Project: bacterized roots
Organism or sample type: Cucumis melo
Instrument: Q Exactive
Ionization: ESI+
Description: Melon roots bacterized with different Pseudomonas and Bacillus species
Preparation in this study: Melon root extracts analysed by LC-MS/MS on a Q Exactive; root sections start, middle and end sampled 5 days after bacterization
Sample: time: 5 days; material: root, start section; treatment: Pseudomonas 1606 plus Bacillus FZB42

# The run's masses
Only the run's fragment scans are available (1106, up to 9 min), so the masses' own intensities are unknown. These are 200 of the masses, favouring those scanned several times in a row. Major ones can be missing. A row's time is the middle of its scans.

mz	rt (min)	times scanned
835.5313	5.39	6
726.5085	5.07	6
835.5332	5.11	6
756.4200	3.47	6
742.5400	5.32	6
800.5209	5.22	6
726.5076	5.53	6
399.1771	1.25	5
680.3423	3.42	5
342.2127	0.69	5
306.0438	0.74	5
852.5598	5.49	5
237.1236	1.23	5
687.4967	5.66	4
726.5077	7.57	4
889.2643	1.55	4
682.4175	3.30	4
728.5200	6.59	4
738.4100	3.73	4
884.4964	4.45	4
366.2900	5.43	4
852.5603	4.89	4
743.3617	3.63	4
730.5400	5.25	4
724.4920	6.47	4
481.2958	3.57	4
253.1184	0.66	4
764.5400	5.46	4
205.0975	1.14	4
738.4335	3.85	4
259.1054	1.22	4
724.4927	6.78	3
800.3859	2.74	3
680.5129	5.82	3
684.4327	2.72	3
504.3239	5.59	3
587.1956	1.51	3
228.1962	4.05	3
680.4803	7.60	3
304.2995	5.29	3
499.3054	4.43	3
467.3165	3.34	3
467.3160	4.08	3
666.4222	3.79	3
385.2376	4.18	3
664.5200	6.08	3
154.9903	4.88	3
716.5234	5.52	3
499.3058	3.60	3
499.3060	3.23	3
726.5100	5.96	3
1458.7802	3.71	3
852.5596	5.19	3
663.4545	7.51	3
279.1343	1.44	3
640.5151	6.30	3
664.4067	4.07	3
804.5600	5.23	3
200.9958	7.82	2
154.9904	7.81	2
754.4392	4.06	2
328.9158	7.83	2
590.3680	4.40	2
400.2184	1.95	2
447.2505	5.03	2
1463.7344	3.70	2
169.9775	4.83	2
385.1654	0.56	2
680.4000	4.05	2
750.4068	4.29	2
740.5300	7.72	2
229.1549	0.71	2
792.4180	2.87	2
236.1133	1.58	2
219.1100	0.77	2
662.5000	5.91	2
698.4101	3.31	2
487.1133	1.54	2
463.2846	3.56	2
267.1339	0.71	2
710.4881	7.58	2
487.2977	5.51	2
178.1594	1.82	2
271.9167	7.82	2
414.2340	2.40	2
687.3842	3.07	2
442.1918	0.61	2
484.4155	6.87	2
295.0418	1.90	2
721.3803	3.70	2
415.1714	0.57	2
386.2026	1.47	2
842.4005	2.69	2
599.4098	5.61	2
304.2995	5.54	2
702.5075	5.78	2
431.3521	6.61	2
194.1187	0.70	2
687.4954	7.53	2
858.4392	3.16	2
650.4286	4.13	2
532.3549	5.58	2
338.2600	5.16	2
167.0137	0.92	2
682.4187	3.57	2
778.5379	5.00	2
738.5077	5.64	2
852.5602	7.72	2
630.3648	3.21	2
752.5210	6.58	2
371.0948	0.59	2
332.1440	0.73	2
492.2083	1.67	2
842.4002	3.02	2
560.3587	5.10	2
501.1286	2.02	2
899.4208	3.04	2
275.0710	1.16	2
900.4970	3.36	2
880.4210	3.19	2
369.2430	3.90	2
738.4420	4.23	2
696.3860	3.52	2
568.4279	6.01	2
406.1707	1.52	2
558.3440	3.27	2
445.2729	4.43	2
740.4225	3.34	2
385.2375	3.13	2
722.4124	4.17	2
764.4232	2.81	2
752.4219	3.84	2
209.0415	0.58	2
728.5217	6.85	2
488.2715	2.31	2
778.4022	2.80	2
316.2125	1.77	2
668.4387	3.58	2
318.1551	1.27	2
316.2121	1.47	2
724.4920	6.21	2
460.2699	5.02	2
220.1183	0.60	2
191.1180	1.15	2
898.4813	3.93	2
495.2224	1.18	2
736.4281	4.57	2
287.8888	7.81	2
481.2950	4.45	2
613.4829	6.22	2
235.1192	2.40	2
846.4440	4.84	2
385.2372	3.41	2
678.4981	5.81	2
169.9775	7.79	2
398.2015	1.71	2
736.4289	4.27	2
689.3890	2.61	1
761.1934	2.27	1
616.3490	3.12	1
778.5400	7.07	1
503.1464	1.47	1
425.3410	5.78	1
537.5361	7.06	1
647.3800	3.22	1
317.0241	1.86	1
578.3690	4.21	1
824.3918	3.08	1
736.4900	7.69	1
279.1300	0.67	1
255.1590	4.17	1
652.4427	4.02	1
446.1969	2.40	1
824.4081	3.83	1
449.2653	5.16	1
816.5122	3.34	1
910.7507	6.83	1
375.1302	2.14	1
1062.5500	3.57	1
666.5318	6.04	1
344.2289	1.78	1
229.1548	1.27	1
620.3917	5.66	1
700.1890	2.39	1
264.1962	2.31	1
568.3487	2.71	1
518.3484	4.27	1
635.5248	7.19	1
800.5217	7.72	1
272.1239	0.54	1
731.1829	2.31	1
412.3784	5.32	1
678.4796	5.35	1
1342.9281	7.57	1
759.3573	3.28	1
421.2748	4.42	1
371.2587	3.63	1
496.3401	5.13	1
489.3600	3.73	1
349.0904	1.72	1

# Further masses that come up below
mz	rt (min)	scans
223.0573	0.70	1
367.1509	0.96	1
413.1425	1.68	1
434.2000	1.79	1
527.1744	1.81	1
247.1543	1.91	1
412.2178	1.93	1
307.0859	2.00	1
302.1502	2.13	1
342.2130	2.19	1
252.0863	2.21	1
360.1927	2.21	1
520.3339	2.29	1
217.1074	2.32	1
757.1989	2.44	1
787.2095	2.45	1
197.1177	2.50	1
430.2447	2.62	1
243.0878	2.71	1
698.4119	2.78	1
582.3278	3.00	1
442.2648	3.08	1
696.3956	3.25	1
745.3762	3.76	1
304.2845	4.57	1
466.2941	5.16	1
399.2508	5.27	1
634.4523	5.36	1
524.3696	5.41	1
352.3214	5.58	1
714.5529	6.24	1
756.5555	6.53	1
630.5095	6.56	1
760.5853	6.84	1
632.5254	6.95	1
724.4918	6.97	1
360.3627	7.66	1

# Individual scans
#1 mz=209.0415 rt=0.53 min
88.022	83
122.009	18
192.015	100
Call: Likely 2-amino-3-(dimethylcarbamothioylsulfanyl)propanoic acid, CN(C)C(=S)SCC(N)C(=O)O (C6H12N2O2S2, [M+H]+). Estimated probability 0.75.
Structure candidates for C6H12N2O2S2 [M+H]+, most likely first: 2-amino-3-(dimethylcarbamothioylsulfanyl)propanoic acid, CN(C)C(=S)SCC(N)C(=O)O (0.75); other (0.25)
Fragment ions: 88.022 C3H6NS+ loss of C3H7NO2S; 122.009 C3H8NS2+ loss of C3H5NO2; 192.015 C6H10NO2S2+ loss of NH3

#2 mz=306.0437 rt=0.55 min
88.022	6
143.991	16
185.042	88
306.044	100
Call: Likely CN(C)C(=S)SC1OC(CO)C(O)C(O)C1O (C9H17NO5S2, [M+Na]+). Estimated probability 0.75.
Structure candidates for C9H17NO5S2 [M+Na]+, most likely first: CN(C)C(=S)SC1OC(CO)C(O)C(O)C1O (0.75); other (0.25)
Fragment ions: 88.022 C3H6NS+; 143.991 C3H7NNaS2+ loss of C6H10O5; 306.044 C9H17NNaO5S2+ precursor

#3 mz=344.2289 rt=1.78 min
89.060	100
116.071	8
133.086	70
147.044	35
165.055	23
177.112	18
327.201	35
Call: [M+NH4]+ of C14H30O8: heptaethylene glycol, OCCOCCOCCOCCOCCOCCOCCO. Estimated probability 0.93.
Structure candidates for C14H30O8 [M+NH4]+, most likely first: heptaethylene glycol, OCCOCCOCCOCCOCCOCCOCCO (0.93); other (0.07)
Fragment ions: 89.060 C4H9O2+ (piece *CCOCCO); 133.086 C6H13O3+ (piece *CCOCCOCCO); 147.044 C9H7O2+; 165.055 C9H9O3+; 177.112 C8H17O4+ (piece *CCOCCOCCOCCO); 327.201 C14H31O8+ loss of NH3

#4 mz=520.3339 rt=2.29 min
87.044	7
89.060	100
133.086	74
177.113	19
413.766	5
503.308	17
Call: [M+NH4]+, C22H46O12, OCCOCCOCCOCCOCCOCCOCCOCCOCCOCCOCCO, undecaethylene glycol [level 2].
Fragment ions: 87.044 C4H7O2+; 89.060 C4H9O2+ (piece *CCOCCO); 133.086 C6H13O3+ (piece *CCOCCOCCO); 177.113 C8H17O4+ (piece *CCOCCOCCOCCO); 503.308 C22H47O12+ loss of NH3

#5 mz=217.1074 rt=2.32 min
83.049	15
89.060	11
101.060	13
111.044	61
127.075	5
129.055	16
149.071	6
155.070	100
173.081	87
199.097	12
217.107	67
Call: [M+H]+ of C10H16O5; best candidate, uncertain: Lactone G (AA-DEG), O=C1CCCCC(=O)OCCOCCO1. Estimated probability 0.62.
Structure candidates for C10H16O5 [M+H]+, most likely first: Lactone G (AA-DEG), O=C1CCCCC(=O)OCCOCCO1 (0.62); other (0.38)
Fragment ions: 83.049 C5H7O+ loss of C5H10O4; 89.060 C4H9O2+ loss of C6H8O3; 101.060 C5H9O2+ loss of C5H8O3; 111.044 C6H7O2+ loss of C4H10O3; 127.075 C7H11O2+ loss of C3H6O3; 129.055 C6H9O3+ loss of C4H8O2; 155.070 C8H11O3+ loss of C2H6O2; 173.081 C8H13O4+ loss of C2H4O; 199.097 C10H15O4+ loss of H2O; 217.107 C10H17O5+ precursor

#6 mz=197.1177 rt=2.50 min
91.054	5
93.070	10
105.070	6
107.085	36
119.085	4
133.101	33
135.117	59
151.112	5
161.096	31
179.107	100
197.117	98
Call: [M+H]+ of Loliolide (C11H16O3); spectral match. CC1(C)CC(O)CC2(C)OC(=O)C=C12.
Fragment ions: 91.054 C7H7+ loss of C4H10O3; 93.070 C7H9+ loss of C4H8O3; 105.070 C8H9+ loss of C3H8O3; 107.085 C8H11+ loss of C3H6O3; 119.085 C9H11+ loss of C2H6O3; 133.101 C10H13+ loss of CH2O2 + H2O; 135.117 C10H15+ loss of CH2O3; 151.112 C10H15O+ loss of CH2O2; 161.096 C11H13O+ loss of 2 H2O; 179.107 C11H15O2+ loss of H2O; 197.117 C11H17O3+ precursor

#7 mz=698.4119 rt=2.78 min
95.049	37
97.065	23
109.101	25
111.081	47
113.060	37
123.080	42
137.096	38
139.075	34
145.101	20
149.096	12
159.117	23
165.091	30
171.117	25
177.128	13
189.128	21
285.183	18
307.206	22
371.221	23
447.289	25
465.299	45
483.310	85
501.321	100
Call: Tentatively CC(C)(O)C=CC(=O)C(C)(O)C1C(O)CC2(C)C3CC=C4C(CC(OC5OC(CO)C(O)C(O)C5O)C(O)C4(C)C)C3(C)C(=O)CC12C or a related isomer (C36H56O12, [M+NH4]+). Estimated probability 0.51.
Fragment ions: 95.049 C6H7O+; 97.065 C6H9O+; 109.101 C8H13+; 111.081 C7H11O+; 113.060 C6H9O2+; 123.080 C8H11O+; 137.096 C9H13O+; 139.075 C8H11O2+; 145.101 C11H13+; 149.096 C10H13O+; 159.117 C12H15+; 165.091 C10H13O2+; 171.117 C13H15+; 177.128 C12H17O+; 189.128 C13H17O+; 307.206 C22H27O+; 371.221 C23H31O4+; 501.321 C30H45O6+ loss of C6H15NO6

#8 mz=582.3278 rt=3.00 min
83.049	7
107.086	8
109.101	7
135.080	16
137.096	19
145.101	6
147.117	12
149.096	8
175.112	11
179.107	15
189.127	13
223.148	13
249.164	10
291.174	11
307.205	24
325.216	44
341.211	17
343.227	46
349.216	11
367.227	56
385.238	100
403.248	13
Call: Tentatively CC(=O)C1C(O)CC2(C)C3CC=C4C(CC(OC5OC(CO)C(O)C(O)C5O)C(=O)C4(C)C)C3(C)C(=O)CC12C or a related isomer (C30H44O10, [M+NH4]+). Estimated probability 0.51. Class: Steroids and steroid derivatives.
Structure candidates for C30H44O10 [M+NH4]+, most likely first: CC(=O)C1C(O)CC2(C)C3CC=C4C(CC(OC5OC(CO)C(O)C(O)C5O)C(=O)C4(C)C)C3(C)C(=O)CC12C (0.39); other (0.61)
Fragment ions: 83.049 C5H7O+; 107.086 C8H11+; 109.101 C8H13+; 135.080 C9H11O+; 137.096 C9H13O+; 145.101 C11H13+; 147.117 C11H15+; 149.096 C10H13O+; 175.112 C12H15O+; 179.107 C11H15O2+; 189.127 C13H17O+; 223.148 C17H19+; 249.164 C19H21+; 291.174 C21H23O+; 307.205 C22H27O+; 325.216 C22H29O2+; 341.211 C22H29O3+; 343.227 C22H31O3+; 385.238 C24H33O4+ loss of C6H15NO6; 403.248 C24H35O5+ loss of C6H13NO5

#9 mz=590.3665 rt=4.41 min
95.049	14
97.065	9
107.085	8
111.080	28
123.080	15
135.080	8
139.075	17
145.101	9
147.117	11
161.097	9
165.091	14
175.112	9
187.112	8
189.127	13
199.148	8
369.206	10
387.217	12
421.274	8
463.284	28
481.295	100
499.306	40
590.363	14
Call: [M+NH4]+ of C33H48O8; best candidate, uncertain: CCC(=O)OC(C)(C)C=CC(=O)C(C)(O)C1C(O)CC2(C)C3CC=C4C(CC(O)C(=O)C4(C)C)C3(C)C(=O)CC12C. Estimated probability 0.62. Class: Steroids and steroid derivatives.
Structure candidates for C33H48O8 [M+NH4]+, most likely first: CCC(=O)OC(C)(C)C=CC(=O)C(C)(O)C1C(O)CC2(C)C3CC=C4C(CC(O)C(=O)C4(C)C)C3(C)C(=O)CC12C (0.62); other (0.38)
Fragment ions: 95.049 C6H7O+; 97.065 C6H9O+; 107.085 C8H11+; 111.080 C7H11O+; 123.080 C8H11O+; 135.080 C9H11O+; 139.075 C8H11O2+; 145.101 C11H13+; 147.117 C11H15+; 161.097 C11H13O+; 165.091 C10H13O2+; 175.112 C12H15O+; 187.112 C13H15O+; 189.127 C13H17O+; 199.148 C15H19+; 369.206 C23H29O4+; 387.217 C23H31O5+; 463.284 C30H39O4+; 481.295 C30H41O5+; 499.306 C30H43O6+ loss of C3H9NO2; 590.363 C33H52NO8+ precursor

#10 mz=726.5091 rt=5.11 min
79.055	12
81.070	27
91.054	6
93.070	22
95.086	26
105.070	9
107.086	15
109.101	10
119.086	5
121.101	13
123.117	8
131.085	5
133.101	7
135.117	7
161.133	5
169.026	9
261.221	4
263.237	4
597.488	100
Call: Tentatively CCC=CCC=CCC=CCCCCCCCC(=O)OC(COC(=O)CCCCCCCC=CCC=CCCCCC)COP(=O)(O)OC or a related isomer (C40H69O8P, [M+NH4]+). Estimated probability 0.66.
Fragment ions: 79.055 C6H7+; 81.070 C6H9+; 91.054 C7H7+; 93.070 C7H9+; 95.086 C7H11+; 105.070 C8H9+; 107.086 C8H11+; 109.101 C8H13+; 119.086 C9H11+; 123.117 C9H15+; 131.085 C10H11+; 133.101 C10H13+; 135.117 C10H15+; 161.133 C12H17+; 169.026 C4H10O5P+; 261.221 C18H29O+; 263.237 C18H31O+

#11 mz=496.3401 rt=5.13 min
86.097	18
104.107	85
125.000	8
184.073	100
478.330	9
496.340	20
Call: Level 3: LPC 16:0 | C24H50NO7P | [M+H]+.
Fragment ions: 86.097 C5H12N+; 104.107 C5H14NO+; 125.000 C2H6O4P+; 184.073 C5H15NO4P+; 478.330 C24H49NO6P+ loss of H2O; 496.340 C24H51NO7P+ precursor

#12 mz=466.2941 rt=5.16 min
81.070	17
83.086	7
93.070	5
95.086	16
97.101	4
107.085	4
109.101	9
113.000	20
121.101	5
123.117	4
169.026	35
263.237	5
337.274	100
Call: Tentatively CCCCCC=CCC=CCCCCCCCC(=O)OCC(O)COP(=O)(O)OC or a related isomer (C22H41O7P, [M+NH4]+). Estimated probability 0.52.
Fragment ions: 81.070 C6H9+; 83.086 C6H11+; 93.070 C7H9+; 95.086 C7H11+; 97.101 C7H13+; 107.085 C8H11+; 109.101 C8H13+; 113.000 CH6O4P+; 123.117 C9H15+; 169.026 C4H10O5P+; 263.237 C18H31O+; 337.274 C21H37O3+

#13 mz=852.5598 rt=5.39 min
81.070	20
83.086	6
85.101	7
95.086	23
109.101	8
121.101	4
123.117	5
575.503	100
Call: PI 34:2, C43H79O13P, [M+NH4]+; phosphatidylinositol by its class-specific fragments.
Fragment ions: 81.070 C6H9+; 83.086 C6H11+; 85.101 C6H13+; 95.086 C7H11+; 109.101 C8H13+; 123.117 C9H15+; 575.503 C37H67O4+

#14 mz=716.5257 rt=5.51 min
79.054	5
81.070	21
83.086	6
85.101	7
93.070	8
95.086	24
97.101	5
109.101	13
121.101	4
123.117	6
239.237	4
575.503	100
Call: PE 34:2, C39H74NO8P, [M+H]+; phosphatidylethanolamine by its class-specific fragments.
Fragment ions: 79.054 C6H7+; 81.070 C6H9+; 83.086 C6H11+; 85.101 C6H13+; 93.070 C7H9+; 95.086 C7H11+; 97.101 C7H13+; 109.101 C8H13+; 123.117 C9H15+; 239.237 C16H31O+; 575.503 C37H67O4+ loss of C2H8NO4P

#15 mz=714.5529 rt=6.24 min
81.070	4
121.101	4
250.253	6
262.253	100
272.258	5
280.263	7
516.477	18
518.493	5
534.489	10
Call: Tentatively the lipid HexCer 34:2;O3 (C40H75NO9, [M+H]+). Estimated probability 0.63.
Fragment ions: 81.070 C6H9+; 250.253 C17H32N+; 262.253 C18H32N+; 272.258 C16H34NO2+; 280.263 C18H34NO+; 516.477 C34H62NO2+ loss of C6H14O7; 518.493 C34H64NO2+ loss of C6H12O7; 534.489 C34H64NO3+ loss of C6H12O6

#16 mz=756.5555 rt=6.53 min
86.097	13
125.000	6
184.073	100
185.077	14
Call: Fragments are those of a phosphatidylcholine. Mass fits PC 34:3, C42H78NO8P, as [M+H]+. Only the total of carbons and double bonds is known.
Fragment ions: 86.097 C5H12N+; 125.000 C2H6O4P+; 184.073 C5H15NO4P+

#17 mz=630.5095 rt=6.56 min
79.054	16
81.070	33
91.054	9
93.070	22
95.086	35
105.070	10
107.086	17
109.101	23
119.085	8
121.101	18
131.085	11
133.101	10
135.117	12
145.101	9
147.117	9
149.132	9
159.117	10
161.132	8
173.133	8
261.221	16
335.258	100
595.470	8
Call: [M+NH4]+ of DG 18:3_18:3, C39H64O5 (rule-based lipid annotation).
Fragment ions: 79.054 C6H7+; 81.070 C6H9+; 91.054 C7H7+; 93.070 C7H9+; 95.086 C7H11+; 105.070 C8H9+; 107.086 C8H11+; 109.101 C8H13+; 119.085 C9H11+; 131.085 C10H11+; 133.101 C10H13+; 135.117 C10H15+; 145.101 C11H13+; 147.117 C11H15+; 149.132 C11H17+; 159.117 C12H15+; 161.132 C12H17+; 173.133 C13H17+; 261.221 C18H29O+; 335.258 C21H35O3+; 595.470 C39H63O4+ loss of H2O + NH3

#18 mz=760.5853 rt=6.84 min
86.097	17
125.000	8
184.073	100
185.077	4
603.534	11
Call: Lipid: PC 34:1 (C42H82NO8P, [M+H]+). Only the total of carbons and double bonds is known.
Fragment ions: 86.097 C5H12N+; 125.000 C2H6O4P+; 184.073 C5H15NO4P+; 603.534 C39H71O4+

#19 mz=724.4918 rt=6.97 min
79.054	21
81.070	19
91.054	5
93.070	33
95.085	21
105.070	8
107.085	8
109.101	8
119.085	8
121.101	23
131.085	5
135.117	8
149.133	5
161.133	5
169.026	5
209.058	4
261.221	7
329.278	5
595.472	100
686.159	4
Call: Likely CCC=CCC=CCC=CCCCCCCCC(=O)OCC(COP(=O)(O)OC)OC(=O)CCCCCCCC=CCC=CCC=CCC or a close isomer (C40H67O8P, [M+NH4]+). Estimated probability 0.79.
Fragment ions: 79.054 C6H7+; 81.070 C6H9+; 91.054 C7H7+; 93.070 C7H9+; 95.085 C7H11+; 105.070 C8H9+; 107.085 C8H11+; 109.101 C8H13+; 119.085 C9H11+; 131.085 C10H11+; 135.117 C10H15+; 149.133 C11H17+; 161.133 C12H17+; 169.026 C4H10O5P+; 209.058 C7H14O5P+; 261.221 C18H29O+

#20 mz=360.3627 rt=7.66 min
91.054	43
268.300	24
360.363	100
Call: Tentatively Cetalkonium, CCCCCCCCCCCCCCCC[N+](C)(C)Cc1ccccc1 or a related isomer (C25H46N, [M]+). Estimated probability 0.52. Class: Benzene and substituted derivatives.
Fragment ions: 91.054 C7H7+; 268.300 C18H38N+ loss of C7H8; 360.363 C25H46N+ precursor

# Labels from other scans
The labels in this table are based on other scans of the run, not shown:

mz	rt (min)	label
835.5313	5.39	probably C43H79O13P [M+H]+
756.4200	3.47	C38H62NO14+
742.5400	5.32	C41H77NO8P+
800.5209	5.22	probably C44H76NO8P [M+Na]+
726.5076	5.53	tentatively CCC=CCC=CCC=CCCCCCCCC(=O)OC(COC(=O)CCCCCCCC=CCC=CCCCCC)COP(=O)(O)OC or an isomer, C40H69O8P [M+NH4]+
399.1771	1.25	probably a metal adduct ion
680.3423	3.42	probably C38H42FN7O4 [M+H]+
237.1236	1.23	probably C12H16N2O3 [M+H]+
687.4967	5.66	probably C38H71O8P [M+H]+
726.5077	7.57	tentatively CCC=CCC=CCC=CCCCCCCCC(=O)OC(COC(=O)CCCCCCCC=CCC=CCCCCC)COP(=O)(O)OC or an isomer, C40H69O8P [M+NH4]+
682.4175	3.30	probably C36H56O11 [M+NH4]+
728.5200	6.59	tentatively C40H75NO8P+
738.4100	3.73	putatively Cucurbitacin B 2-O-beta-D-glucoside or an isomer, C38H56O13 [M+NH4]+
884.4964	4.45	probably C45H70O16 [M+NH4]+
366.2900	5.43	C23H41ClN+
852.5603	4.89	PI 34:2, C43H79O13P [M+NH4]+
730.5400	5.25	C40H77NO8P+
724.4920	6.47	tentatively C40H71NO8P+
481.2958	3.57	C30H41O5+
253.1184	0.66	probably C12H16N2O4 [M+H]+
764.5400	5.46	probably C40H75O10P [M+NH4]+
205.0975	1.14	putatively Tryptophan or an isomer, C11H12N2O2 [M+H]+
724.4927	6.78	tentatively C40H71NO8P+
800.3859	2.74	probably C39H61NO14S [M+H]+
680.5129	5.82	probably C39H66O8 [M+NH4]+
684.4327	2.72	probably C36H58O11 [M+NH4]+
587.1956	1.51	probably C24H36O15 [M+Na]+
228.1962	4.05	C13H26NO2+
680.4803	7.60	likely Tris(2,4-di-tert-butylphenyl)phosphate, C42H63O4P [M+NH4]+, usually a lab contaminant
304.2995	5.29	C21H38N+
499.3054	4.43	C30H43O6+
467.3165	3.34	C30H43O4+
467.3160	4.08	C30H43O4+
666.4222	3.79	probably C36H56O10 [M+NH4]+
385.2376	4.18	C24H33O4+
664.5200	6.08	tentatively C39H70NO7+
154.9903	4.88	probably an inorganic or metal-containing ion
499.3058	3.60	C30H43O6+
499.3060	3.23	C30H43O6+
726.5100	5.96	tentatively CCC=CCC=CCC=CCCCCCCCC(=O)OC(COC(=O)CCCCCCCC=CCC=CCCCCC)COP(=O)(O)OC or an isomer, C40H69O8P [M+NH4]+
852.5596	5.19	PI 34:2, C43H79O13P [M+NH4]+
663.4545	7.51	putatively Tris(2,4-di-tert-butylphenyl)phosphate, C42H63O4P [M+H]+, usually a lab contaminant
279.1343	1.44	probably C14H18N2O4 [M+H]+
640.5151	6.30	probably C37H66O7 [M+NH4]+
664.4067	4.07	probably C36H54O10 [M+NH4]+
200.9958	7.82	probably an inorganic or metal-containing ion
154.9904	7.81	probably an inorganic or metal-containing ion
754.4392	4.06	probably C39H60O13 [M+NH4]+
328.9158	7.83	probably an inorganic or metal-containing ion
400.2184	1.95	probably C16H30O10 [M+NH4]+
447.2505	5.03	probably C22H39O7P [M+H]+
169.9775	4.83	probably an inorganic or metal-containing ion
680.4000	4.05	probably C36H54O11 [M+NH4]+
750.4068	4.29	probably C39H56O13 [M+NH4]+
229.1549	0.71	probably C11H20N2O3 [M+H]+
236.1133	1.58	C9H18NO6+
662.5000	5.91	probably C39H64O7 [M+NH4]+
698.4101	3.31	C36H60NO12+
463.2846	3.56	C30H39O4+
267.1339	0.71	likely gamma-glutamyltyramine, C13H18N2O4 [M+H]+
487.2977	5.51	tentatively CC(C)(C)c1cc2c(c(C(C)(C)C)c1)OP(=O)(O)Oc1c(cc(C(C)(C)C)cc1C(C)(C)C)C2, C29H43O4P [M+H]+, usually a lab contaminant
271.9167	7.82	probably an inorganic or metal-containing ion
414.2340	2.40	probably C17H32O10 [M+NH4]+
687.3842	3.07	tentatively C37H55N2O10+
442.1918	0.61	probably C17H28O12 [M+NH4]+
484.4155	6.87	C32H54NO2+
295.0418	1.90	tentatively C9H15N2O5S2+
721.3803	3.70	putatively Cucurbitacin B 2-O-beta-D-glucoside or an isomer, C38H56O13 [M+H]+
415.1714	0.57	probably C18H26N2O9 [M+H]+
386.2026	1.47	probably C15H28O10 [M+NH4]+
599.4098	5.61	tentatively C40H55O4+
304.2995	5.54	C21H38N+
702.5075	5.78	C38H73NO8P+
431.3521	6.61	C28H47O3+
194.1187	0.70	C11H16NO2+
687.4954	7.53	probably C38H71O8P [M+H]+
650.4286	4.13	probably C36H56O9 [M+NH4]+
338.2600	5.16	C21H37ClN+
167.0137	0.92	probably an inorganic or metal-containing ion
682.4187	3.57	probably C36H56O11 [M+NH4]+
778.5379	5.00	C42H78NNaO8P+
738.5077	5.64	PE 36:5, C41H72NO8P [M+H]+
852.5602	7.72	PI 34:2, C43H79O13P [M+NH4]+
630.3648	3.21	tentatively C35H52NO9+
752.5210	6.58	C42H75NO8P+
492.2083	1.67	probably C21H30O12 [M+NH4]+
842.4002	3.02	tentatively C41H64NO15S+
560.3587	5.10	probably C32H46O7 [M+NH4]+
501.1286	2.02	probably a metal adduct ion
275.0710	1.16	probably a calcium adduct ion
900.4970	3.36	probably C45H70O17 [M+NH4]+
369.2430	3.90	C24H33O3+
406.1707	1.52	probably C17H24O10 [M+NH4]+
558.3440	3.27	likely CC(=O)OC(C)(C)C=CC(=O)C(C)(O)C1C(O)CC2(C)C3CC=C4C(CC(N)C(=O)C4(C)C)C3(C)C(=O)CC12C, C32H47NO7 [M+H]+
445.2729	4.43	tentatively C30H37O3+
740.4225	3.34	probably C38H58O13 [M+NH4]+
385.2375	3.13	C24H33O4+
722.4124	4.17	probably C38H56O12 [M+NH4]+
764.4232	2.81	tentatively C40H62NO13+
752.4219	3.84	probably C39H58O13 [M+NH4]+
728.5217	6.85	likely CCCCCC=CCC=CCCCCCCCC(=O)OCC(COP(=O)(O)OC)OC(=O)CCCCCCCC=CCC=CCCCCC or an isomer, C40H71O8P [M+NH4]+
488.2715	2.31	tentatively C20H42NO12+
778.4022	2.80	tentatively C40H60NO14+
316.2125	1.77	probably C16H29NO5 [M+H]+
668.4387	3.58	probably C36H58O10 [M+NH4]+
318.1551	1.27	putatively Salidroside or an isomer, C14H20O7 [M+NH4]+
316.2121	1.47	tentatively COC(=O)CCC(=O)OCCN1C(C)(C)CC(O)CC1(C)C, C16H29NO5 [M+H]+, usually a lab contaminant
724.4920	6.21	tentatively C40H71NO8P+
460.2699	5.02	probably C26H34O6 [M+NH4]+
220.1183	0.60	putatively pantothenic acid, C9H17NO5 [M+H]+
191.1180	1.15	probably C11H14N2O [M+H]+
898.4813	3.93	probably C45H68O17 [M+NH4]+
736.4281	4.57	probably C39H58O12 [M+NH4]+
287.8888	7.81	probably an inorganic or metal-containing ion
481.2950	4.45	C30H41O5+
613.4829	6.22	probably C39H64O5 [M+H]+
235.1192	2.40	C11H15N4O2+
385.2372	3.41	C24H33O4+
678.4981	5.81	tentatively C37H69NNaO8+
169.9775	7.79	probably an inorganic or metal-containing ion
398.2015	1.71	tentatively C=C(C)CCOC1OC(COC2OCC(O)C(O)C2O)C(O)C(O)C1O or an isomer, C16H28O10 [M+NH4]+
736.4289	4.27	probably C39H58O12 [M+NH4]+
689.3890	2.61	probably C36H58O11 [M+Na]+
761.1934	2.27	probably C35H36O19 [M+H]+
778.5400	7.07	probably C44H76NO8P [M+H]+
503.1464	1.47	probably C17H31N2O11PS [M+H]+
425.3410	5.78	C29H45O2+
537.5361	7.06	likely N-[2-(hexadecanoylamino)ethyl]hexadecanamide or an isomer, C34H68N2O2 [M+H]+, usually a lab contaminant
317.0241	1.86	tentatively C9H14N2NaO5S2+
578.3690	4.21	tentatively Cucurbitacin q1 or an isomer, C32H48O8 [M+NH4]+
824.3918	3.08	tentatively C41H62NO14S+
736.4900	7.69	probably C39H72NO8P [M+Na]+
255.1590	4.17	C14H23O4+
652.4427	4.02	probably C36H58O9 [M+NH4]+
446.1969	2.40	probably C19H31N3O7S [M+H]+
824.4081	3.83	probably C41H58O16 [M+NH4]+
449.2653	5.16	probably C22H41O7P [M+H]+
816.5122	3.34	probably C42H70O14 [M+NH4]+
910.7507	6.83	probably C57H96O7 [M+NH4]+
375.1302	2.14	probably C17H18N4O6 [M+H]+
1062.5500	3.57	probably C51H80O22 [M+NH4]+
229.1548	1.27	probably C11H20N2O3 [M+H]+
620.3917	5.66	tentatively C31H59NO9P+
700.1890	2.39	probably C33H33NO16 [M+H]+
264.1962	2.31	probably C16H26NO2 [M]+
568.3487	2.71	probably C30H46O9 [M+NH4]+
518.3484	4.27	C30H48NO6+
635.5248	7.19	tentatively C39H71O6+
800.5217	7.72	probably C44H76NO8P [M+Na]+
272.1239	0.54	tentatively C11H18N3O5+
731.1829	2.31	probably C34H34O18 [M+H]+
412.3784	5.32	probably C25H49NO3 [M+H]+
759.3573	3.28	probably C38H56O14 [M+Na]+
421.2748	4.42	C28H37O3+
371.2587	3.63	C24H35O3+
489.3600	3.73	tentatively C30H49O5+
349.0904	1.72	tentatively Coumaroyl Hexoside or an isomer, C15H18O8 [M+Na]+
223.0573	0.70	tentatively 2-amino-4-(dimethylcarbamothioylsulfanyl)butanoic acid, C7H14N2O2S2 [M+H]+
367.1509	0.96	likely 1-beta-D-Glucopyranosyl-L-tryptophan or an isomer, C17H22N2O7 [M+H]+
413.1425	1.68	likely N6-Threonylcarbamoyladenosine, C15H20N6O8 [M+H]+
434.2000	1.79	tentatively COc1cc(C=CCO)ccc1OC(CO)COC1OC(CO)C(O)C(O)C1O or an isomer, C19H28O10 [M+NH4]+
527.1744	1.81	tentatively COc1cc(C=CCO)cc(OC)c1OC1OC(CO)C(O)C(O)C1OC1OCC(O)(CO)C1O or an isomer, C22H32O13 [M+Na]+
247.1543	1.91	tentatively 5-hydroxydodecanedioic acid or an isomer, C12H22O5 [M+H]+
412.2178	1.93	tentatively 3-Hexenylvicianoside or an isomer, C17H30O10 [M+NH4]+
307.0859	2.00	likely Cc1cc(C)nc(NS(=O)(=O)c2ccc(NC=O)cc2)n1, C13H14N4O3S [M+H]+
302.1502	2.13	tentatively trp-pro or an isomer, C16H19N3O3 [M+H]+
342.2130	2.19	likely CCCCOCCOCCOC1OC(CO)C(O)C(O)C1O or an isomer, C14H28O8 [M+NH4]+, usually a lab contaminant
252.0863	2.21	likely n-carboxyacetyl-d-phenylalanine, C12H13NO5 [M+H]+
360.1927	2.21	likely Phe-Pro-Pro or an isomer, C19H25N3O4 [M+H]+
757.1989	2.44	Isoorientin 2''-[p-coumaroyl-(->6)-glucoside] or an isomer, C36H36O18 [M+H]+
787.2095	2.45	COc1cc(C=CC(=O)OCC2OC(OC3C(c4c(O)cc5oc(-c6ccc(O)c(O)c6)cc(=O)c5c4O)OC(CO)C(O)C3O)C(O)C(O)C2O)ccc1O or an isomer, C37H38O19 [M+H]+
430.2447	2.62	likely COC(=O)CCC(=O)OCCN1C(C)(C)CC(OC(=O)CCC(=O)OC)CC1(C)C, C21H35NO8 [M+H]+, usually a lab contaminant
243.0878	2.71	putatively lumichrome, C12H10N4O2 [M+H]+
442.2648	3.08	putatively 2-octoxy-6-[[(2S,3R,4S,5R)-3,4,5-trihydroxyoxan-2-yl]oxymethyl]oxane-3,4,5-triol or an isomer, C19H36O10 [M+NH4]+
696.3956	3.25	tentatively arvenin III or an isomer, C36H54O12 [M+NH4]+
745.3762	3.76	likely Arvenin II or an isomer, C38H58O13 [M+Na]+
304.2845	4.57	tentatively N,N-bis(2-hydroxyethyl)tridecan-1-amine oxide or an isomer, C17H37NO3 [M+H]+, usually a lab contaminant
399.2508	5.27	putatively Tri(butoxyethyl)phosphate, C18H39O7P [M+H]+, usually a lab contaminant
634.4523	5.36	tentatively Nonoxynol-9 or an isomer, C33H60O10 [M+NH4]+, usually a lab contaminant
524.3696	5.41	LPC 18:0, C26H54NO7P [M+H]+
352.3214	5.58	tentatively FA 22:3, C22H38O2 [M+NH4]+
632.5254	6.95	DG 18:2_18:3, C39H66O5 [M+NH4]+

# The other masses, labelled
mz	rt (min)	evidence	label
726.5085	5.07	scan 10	tentatively CCC=CCC=CCC=CCCCCCCCC(=O)OC(COC(=O)CCCCCCCC=CCC=CCCCCC)COP(=O)(O)OC or an isomer, C40H69O8P [M+NH4]+
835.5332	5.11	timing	probably [M+H]+ of the molecule that gives 852.5596 (PI 34:2)
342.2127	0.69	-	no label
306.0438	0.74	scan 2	likely CN(C)C(=S)SC1OC(CO)C(O)C(O)C1O, C9H17NO5S2 [M+Na]+
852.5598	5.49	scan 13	PI 34:2, C43H79O13P [M+NH4]+
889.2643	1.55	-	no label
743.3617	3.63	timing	probably [M+Na]+ of the molecule that gives 721.3803 (putatively Cucurbitacin B 2-O-beta-D-glucoside or an isomer)
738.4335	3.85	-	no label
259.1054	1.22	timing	probably [M+Na]+ of the molecule that gives 237.1236 (C12H16N2O3)
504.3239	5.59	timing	probably [M+NH4]+ of the molecule that gives 487.2977 (C29H43O4P), usually a lab contaminant
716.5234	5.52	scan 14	PE 34:2, C39H74NO8P [M+H]+
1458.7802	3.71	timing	probably [2M+NH4]+ of the molecule that gives 721.3803 (putatively Cucurbitacin B 2-O-beta-D-glucoside or an isomer)
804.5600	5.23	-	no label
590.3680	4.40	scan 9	tentatively CCC(=O)OC(C)(C)C=CC(=O)C(C)(O)C1C(O)CC2(C)C3CC=C4C(CC(O)C(=O)C4(C)C)C3(C)C(=O)CC12C, C33H48O8 [M+NH4]+
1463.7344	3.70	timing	probably [2M+Na]+ of the molecule that gives 721.3803 (putatively Cucurbitacin B 2-O-beta-D-glucoside or an isomer)
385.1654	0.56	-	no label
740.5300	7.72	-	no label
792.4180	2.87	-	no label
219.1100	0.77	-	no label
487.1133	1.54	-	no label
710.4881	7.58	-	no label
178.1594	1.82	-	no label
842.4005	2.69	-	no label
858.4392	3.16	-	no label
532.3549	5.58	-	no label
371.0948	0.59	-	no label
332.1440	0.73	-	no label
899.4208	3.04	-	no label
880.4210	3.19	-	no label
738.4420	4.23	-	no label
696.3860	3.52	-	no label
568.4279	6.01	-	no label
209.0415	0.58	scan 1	likely 2-amino-3-(dimethylcarbamothioylsulfanyl)propanoic acid, C6H12N2O2S2 [M+H]+
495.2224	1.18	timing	probably [2M+Na]+ of the molecule that gives 237.1236 (C12H16N2O3)
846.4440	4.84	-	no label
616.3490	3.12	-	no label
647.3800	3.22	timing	probably [M+H-H2O]+ of the molecule that gives 682.4175 (C36H56O11)
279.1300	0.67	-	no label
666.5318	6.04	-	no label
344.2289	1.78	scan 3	heptaethylene glycol, C14H30O8 [M+NH4]+, usually a lab contaminant
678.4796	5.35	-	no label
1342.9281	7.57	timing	probably [2M+NH4]+ of the molecule that gives 663.4545 (putatively Tris(2,4-di-tert-butylphenyl)phosphate), usually a lab contaminant
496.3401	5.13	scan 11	LPC 16:0, C24H50NO7P [M+H]+
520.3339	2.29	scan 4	putatively undecaethylene glycol, C22H46O12 [M+NH4]+, usually a lab contaminant
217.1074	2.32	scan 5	tentatively Lactone G (AA-DEG), C10H16O5 [M+H]+, usually a lab contaminant
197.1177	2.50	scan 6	putatively Loliolide, C11H16O3 [M+H]+
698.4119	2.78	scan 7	tentatively CC(C)(O)C=CC(=O)C(C)(O)C1C(O)CC2(C)C3CC=C4C(CC(OC5OC(CO)C(O)C(O)C5O)C(O)C4(C)C)C3(C)C(=O)CC12C or an isomer, C36H56O12 [M+NH4]+
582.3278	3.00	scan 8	tentatively CC(=O)C1C(O)CC2(C)C3CC=C4C(CC(OC5OC(CO)C(O)C(O)C5O)C(=O)C4(C)C)C3(C)C(=O)CC12C or an isomer, C30H44O10 [M+NH4]+
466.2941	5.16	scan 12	tentatively CCCCCC=CCC=CCCCCCCCC(=O)OCC(O)COP(=O)(O)OC or an isomer, C22H41O7P [M+NH4]+
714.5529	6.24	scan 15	tentatively HexCer 34:2;O3, C40H75NO9 [M+H]+
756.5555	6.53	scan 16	PC 34:3, C42H78NO8P [M+H]+
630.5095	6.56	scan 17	DG 18:3_18:3, C39H64O5 [M+NH4]+
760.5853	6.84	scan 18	PC 34:1, C42H82NO8P [M+H]+
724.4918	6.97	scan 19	likely CCC=CCC=CCC=CCCCCCCCC(=O)OCC(COP(=O)(O)OC)OC(=O)CCCCCCCC=CCC=CCC=CCC or an isomer, C40H67O8P [M+NH4]+
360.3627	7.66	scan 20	tentatively Cetalkonium or an isomer, C25H46N [M]+, usually a lab contaminant

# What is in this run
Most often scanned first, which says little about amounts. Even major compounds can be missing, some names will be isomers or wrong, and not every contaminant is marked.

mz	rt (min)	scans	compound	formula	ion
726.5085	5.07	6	tentatively CCC=CCC=CCC=CCCCCCCCC(=O)OC(COC(=O)CCCCCCCC=CCC=CCCCCC)COP(=O)(O)OC or an isomer	C40H69O8P	[M+NH4]+
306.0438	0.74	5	likely CN(C)C(=S)SC1OC(CO)C(O)C(O)C1O	C9H17NO5S2	[M+Na]+
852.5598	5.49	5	PI 34:2	C43H79O13P	[M+NH4]+
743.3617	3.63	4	putatively Cucurbitacin B 2-O-beta-D-glucoside or an isomer	C38H56O13	probably [M+Na]+
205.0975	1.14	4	putatively Tryptophan or an isomer	C11H12N2O2	[M+H]+
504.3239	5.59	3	tentatively CC(C)(C)c1cc2c(c(C(C)(C)C)c1)OP(=O)(O)Oc1c(cc(C(C)(C)C)cc1C(C)(C)C)C2, usually a lab contaminant	C29H43O4P	probably [M+NH4]+
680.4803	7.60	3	likely Tris(2,4-di-tert-butylphenyl)phosphate, usually a lab contaminant	C42H63O4P	[M+NH4]+
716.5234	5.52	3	PE 34:2	C39H74NO8P	[M+H]+
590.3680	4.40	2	tentatively CCC(=O)OC(C)(C)C=CC(=O)C(C)(O)C1C(O)CC2(C)C3CC=C4C(CC(O)C(=O)C4(C)C)C3(C)C(=O)CC12C	C33H48O8	[M+NH4]+
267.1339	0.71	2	likely gamma-glutamyltyramine	C13H18N2O4	[M+H]+
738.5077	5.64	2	PE 36:5	C41H72NO8P	[M+H]+
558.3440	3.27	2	likely CC(=O)OC(C)(C)C=CC(=O)C(C)(O)C1C(O)CC2(C)C3CC=C4C(CC(N)C(=O)C4(C)C)C3(C)C(=O)CC12C	C32H47NO7	[M+H]+
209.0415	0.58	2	likely 2-amino-3-(dimethylcarbamothioylsulfanyl)propanoic acid	C6H12N2O2S2	[M+H]+
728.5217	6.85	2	likely CCCCCC=CCC=CCCCCCCCC(=O)OCC(COP(=O)(O)OC)OC(=O)CCCCCCCC=CCC=CCCCCC or an isomer	C40H71O8P	[M+NH4]+
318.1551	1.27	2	putatively Salidroside or an isomer	C14H20O7	[M+NH4]+
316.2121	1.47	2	tentatively COC(=O)CCC(=O)OCCN1C(C)(C)CC(O)CC1(C)C, usually a lab contaminant	C16H29NO5	[M+H]+
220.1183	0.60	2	putatively pantothenic acid	C9H17NO5	[M+H]+
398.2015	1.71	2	tentatively C=C(C)CCOC1OC(COC2OCC(O)C(O)C2O)C(O)C(O)C1O or an isomer	C16H28O10	[M+NH4]+
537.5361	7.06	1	likely N-[2-(hexadecanoylamino)ethyl]hexadecanamide or an isomer, usually a lab contaminant	C34H68N2O2	[M+H]+
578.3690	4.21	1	tentatively Cucurbitacin q1 or an isomer	C32H48O8	[M+NH4]+
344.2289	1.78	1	heptaethylene glycol, usually a lab contaminant	C14H30O8	[M+NH4]+
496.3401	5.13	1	LPC 16:0	C24H50NO7P	[M+H]+
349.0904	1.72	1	tentatively Coumaroyl Hexoside or an isomer	C15H18O8	[M+Na]+
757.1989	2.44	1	Isoorientin 2''-[p-coumaroyl-(->6)-glucoside] or an isomer	C36H36O18	[M+H]+
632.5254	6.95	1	DG 18:2_18:3	C39H66O5	[M+NH4]+
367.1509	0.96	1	likely 1-beta-D-Glucopyranosyl-L-tryptophan or an isomer	C17H22N2O7	[M+H]+
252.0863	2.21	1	likely n-carboxyacetyl-d-phenylalanine	C12H13NO5	[M+H]+
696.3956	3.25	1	tentatively arvenin III or an isomer	C36H54O12	[M+NH4]+
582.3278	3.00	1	tentatively CC(=O)C1C(O)CC2(C)C3CC=C4C(CC(OC5OC(CO)C(O)C(O)C5O)C(=O)C4(C)C)C3(C)C(=O)CC12C or an isomer	C30H44O10	[M+NH4]+
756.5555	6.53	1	PC 34:3	C42H78NO8P	[M+H]+
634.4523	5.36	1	tentatively Nonoxynol-9 or an isomer, usually a lab contaminant	C33H60O10	[M+NH4]+
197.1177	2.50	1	putatively Loliolide	C11H16O3	[M+H]+
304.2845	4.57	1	tentatively N,N-bis(2-hydroxyethyl)tridecan-1-amine oxide or an isomer, usually a lab contaminant	C17H37NO3	[M+H]+
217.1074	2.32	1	tentatively Lactone G (AA-DEG), usually a lab contaminant	C10H16O5	[M+H]+
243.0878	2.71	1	putatively lumichrome	C12H10N4O2	[M+H]+
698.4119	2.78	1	tentatively CC(C)(O)C=CC(=O)C(C)(O)C1C(O)CC2(C)C3CC=C4C(CC(OC5OC(CO)C(O)C(O)C5O)C(O)C4(C)C)C3(C)C(=O)CC12C or an isomer	C36H56O12	[M+NH4]+
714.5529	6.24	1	tentatively HexCer 34:2;O3	C40H75NO9	[M+H]+
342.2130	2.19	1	likely CCCCOCCOCCOC1OC(CO)C(O)C(O)C1O or an isomer, usually a lab contaminant	C14H28O8	[M+NH4]+
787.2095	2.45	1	COc1cc(C=CC(=O)OCC2OC(OC3C(c4c(O)cc5oc(-c6ccc(O)c(O)c6)cc(=O)c5c4O)OC(CO)C(O)C3O)C(O)C(O)C2O)ccc1O or an isomer	C37H38O19	[M+H]+
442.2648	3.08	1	putatively 2-octoxy-6-[[(2S,3R,4S,5R)-3,4,5-trihydroxyoxan-2-yl]oxymethyl]oxane-3,4,5-triol or an isomer	C19H36O10	[M+NH4]+
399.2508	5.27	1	putatively Tri(butoxyethyl)phosphate, usually a lab contaminant	C18H39O7P	[M+H]+
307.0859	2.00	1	likely Cc1cc(C)nc(NS(=O)(=O)c2ccc(NC=O)cc2)n1	C13H14N4O3S	[M+H]+
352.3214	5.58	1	tentatively FA 22:3	C22H38O2	[M+NH4]+
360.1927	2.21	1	likely Phe-Pro-Pro or an isomer	C19H25N3O4	[M+H]+
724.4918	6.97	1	likely CCC=CCC=CCC=CCCCCCCCC(=O)OCC(COP(=O)(O)OC)OC(=O)CCCCCCCC=CCC=CCC=CCC or an isomer	C40H67O8P	[M+NH4]+
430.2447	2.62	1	likely COC(=O)CCC(=O)OCCN1C(C)(C)CC(OC(=O)CCC(=O)OC)CC1(C)C, usually a lab contaminant	C21H35NO8	[M+H]+
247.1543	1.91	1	tentatively 5-hydroxydodecanedioic acid or an isomer	C12H22O5	[M+H]+
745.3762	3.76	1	likely Arvenin II or an isomer	C38H58O13	[M+Na]+
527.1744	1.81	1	tentatively COc1cc(C=CCO)cc(OC)c1OC1OC(CO)C(O)C(O)C1OC1OCC(O)(CO)C1O or an isomer	C22H32O13	[M+Na]+
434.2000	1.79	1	tentatively COc1cc(C=CCO)ccc1OC(CO)COC1OC(CO)C(O)C(O)C1O or an isomer	C19H28O10	[M+NH4]+
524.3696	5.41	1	LPC 18:0	C26H54NO7P	[M+H]+
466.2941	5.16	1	tentatively CCCCCC=CCC=CCCCCCCCC(=O)OCC(O)COP(=O)(O)OC or an isomer	C22H41O7P	[M+NH4]+
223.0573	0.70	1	tentatively 2-amino-4-(dimethylcarbamothioylsulfanyl)butanoic acid	C7H14N2O2S2	[M+H]+
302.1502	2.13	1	tentatively trp-pro or an isomer	C16H19N3O3	[M+H]+
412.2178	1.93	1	tentatively 3-Hexenylvicianoside or an isomer	C17H30O10	[M+NH4]+
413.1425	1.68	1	likely N6-Threonylcarbamoyladenosine	C15H20N6O8	[M+H]+
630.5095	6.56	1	DG 18:3_18:3	C39H64O5	[M+NH4]+
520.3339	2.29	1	putatively undecaethylene glycol, usually a lab contaminant	C22H46O12	[M+NH4]+
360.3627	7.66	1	tentatively Cetalkonium or an isomer, usually a lab contaminant	C25H46N	[M]+
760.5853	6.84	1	PC 34:1	C42H82NO8P	[M+H]+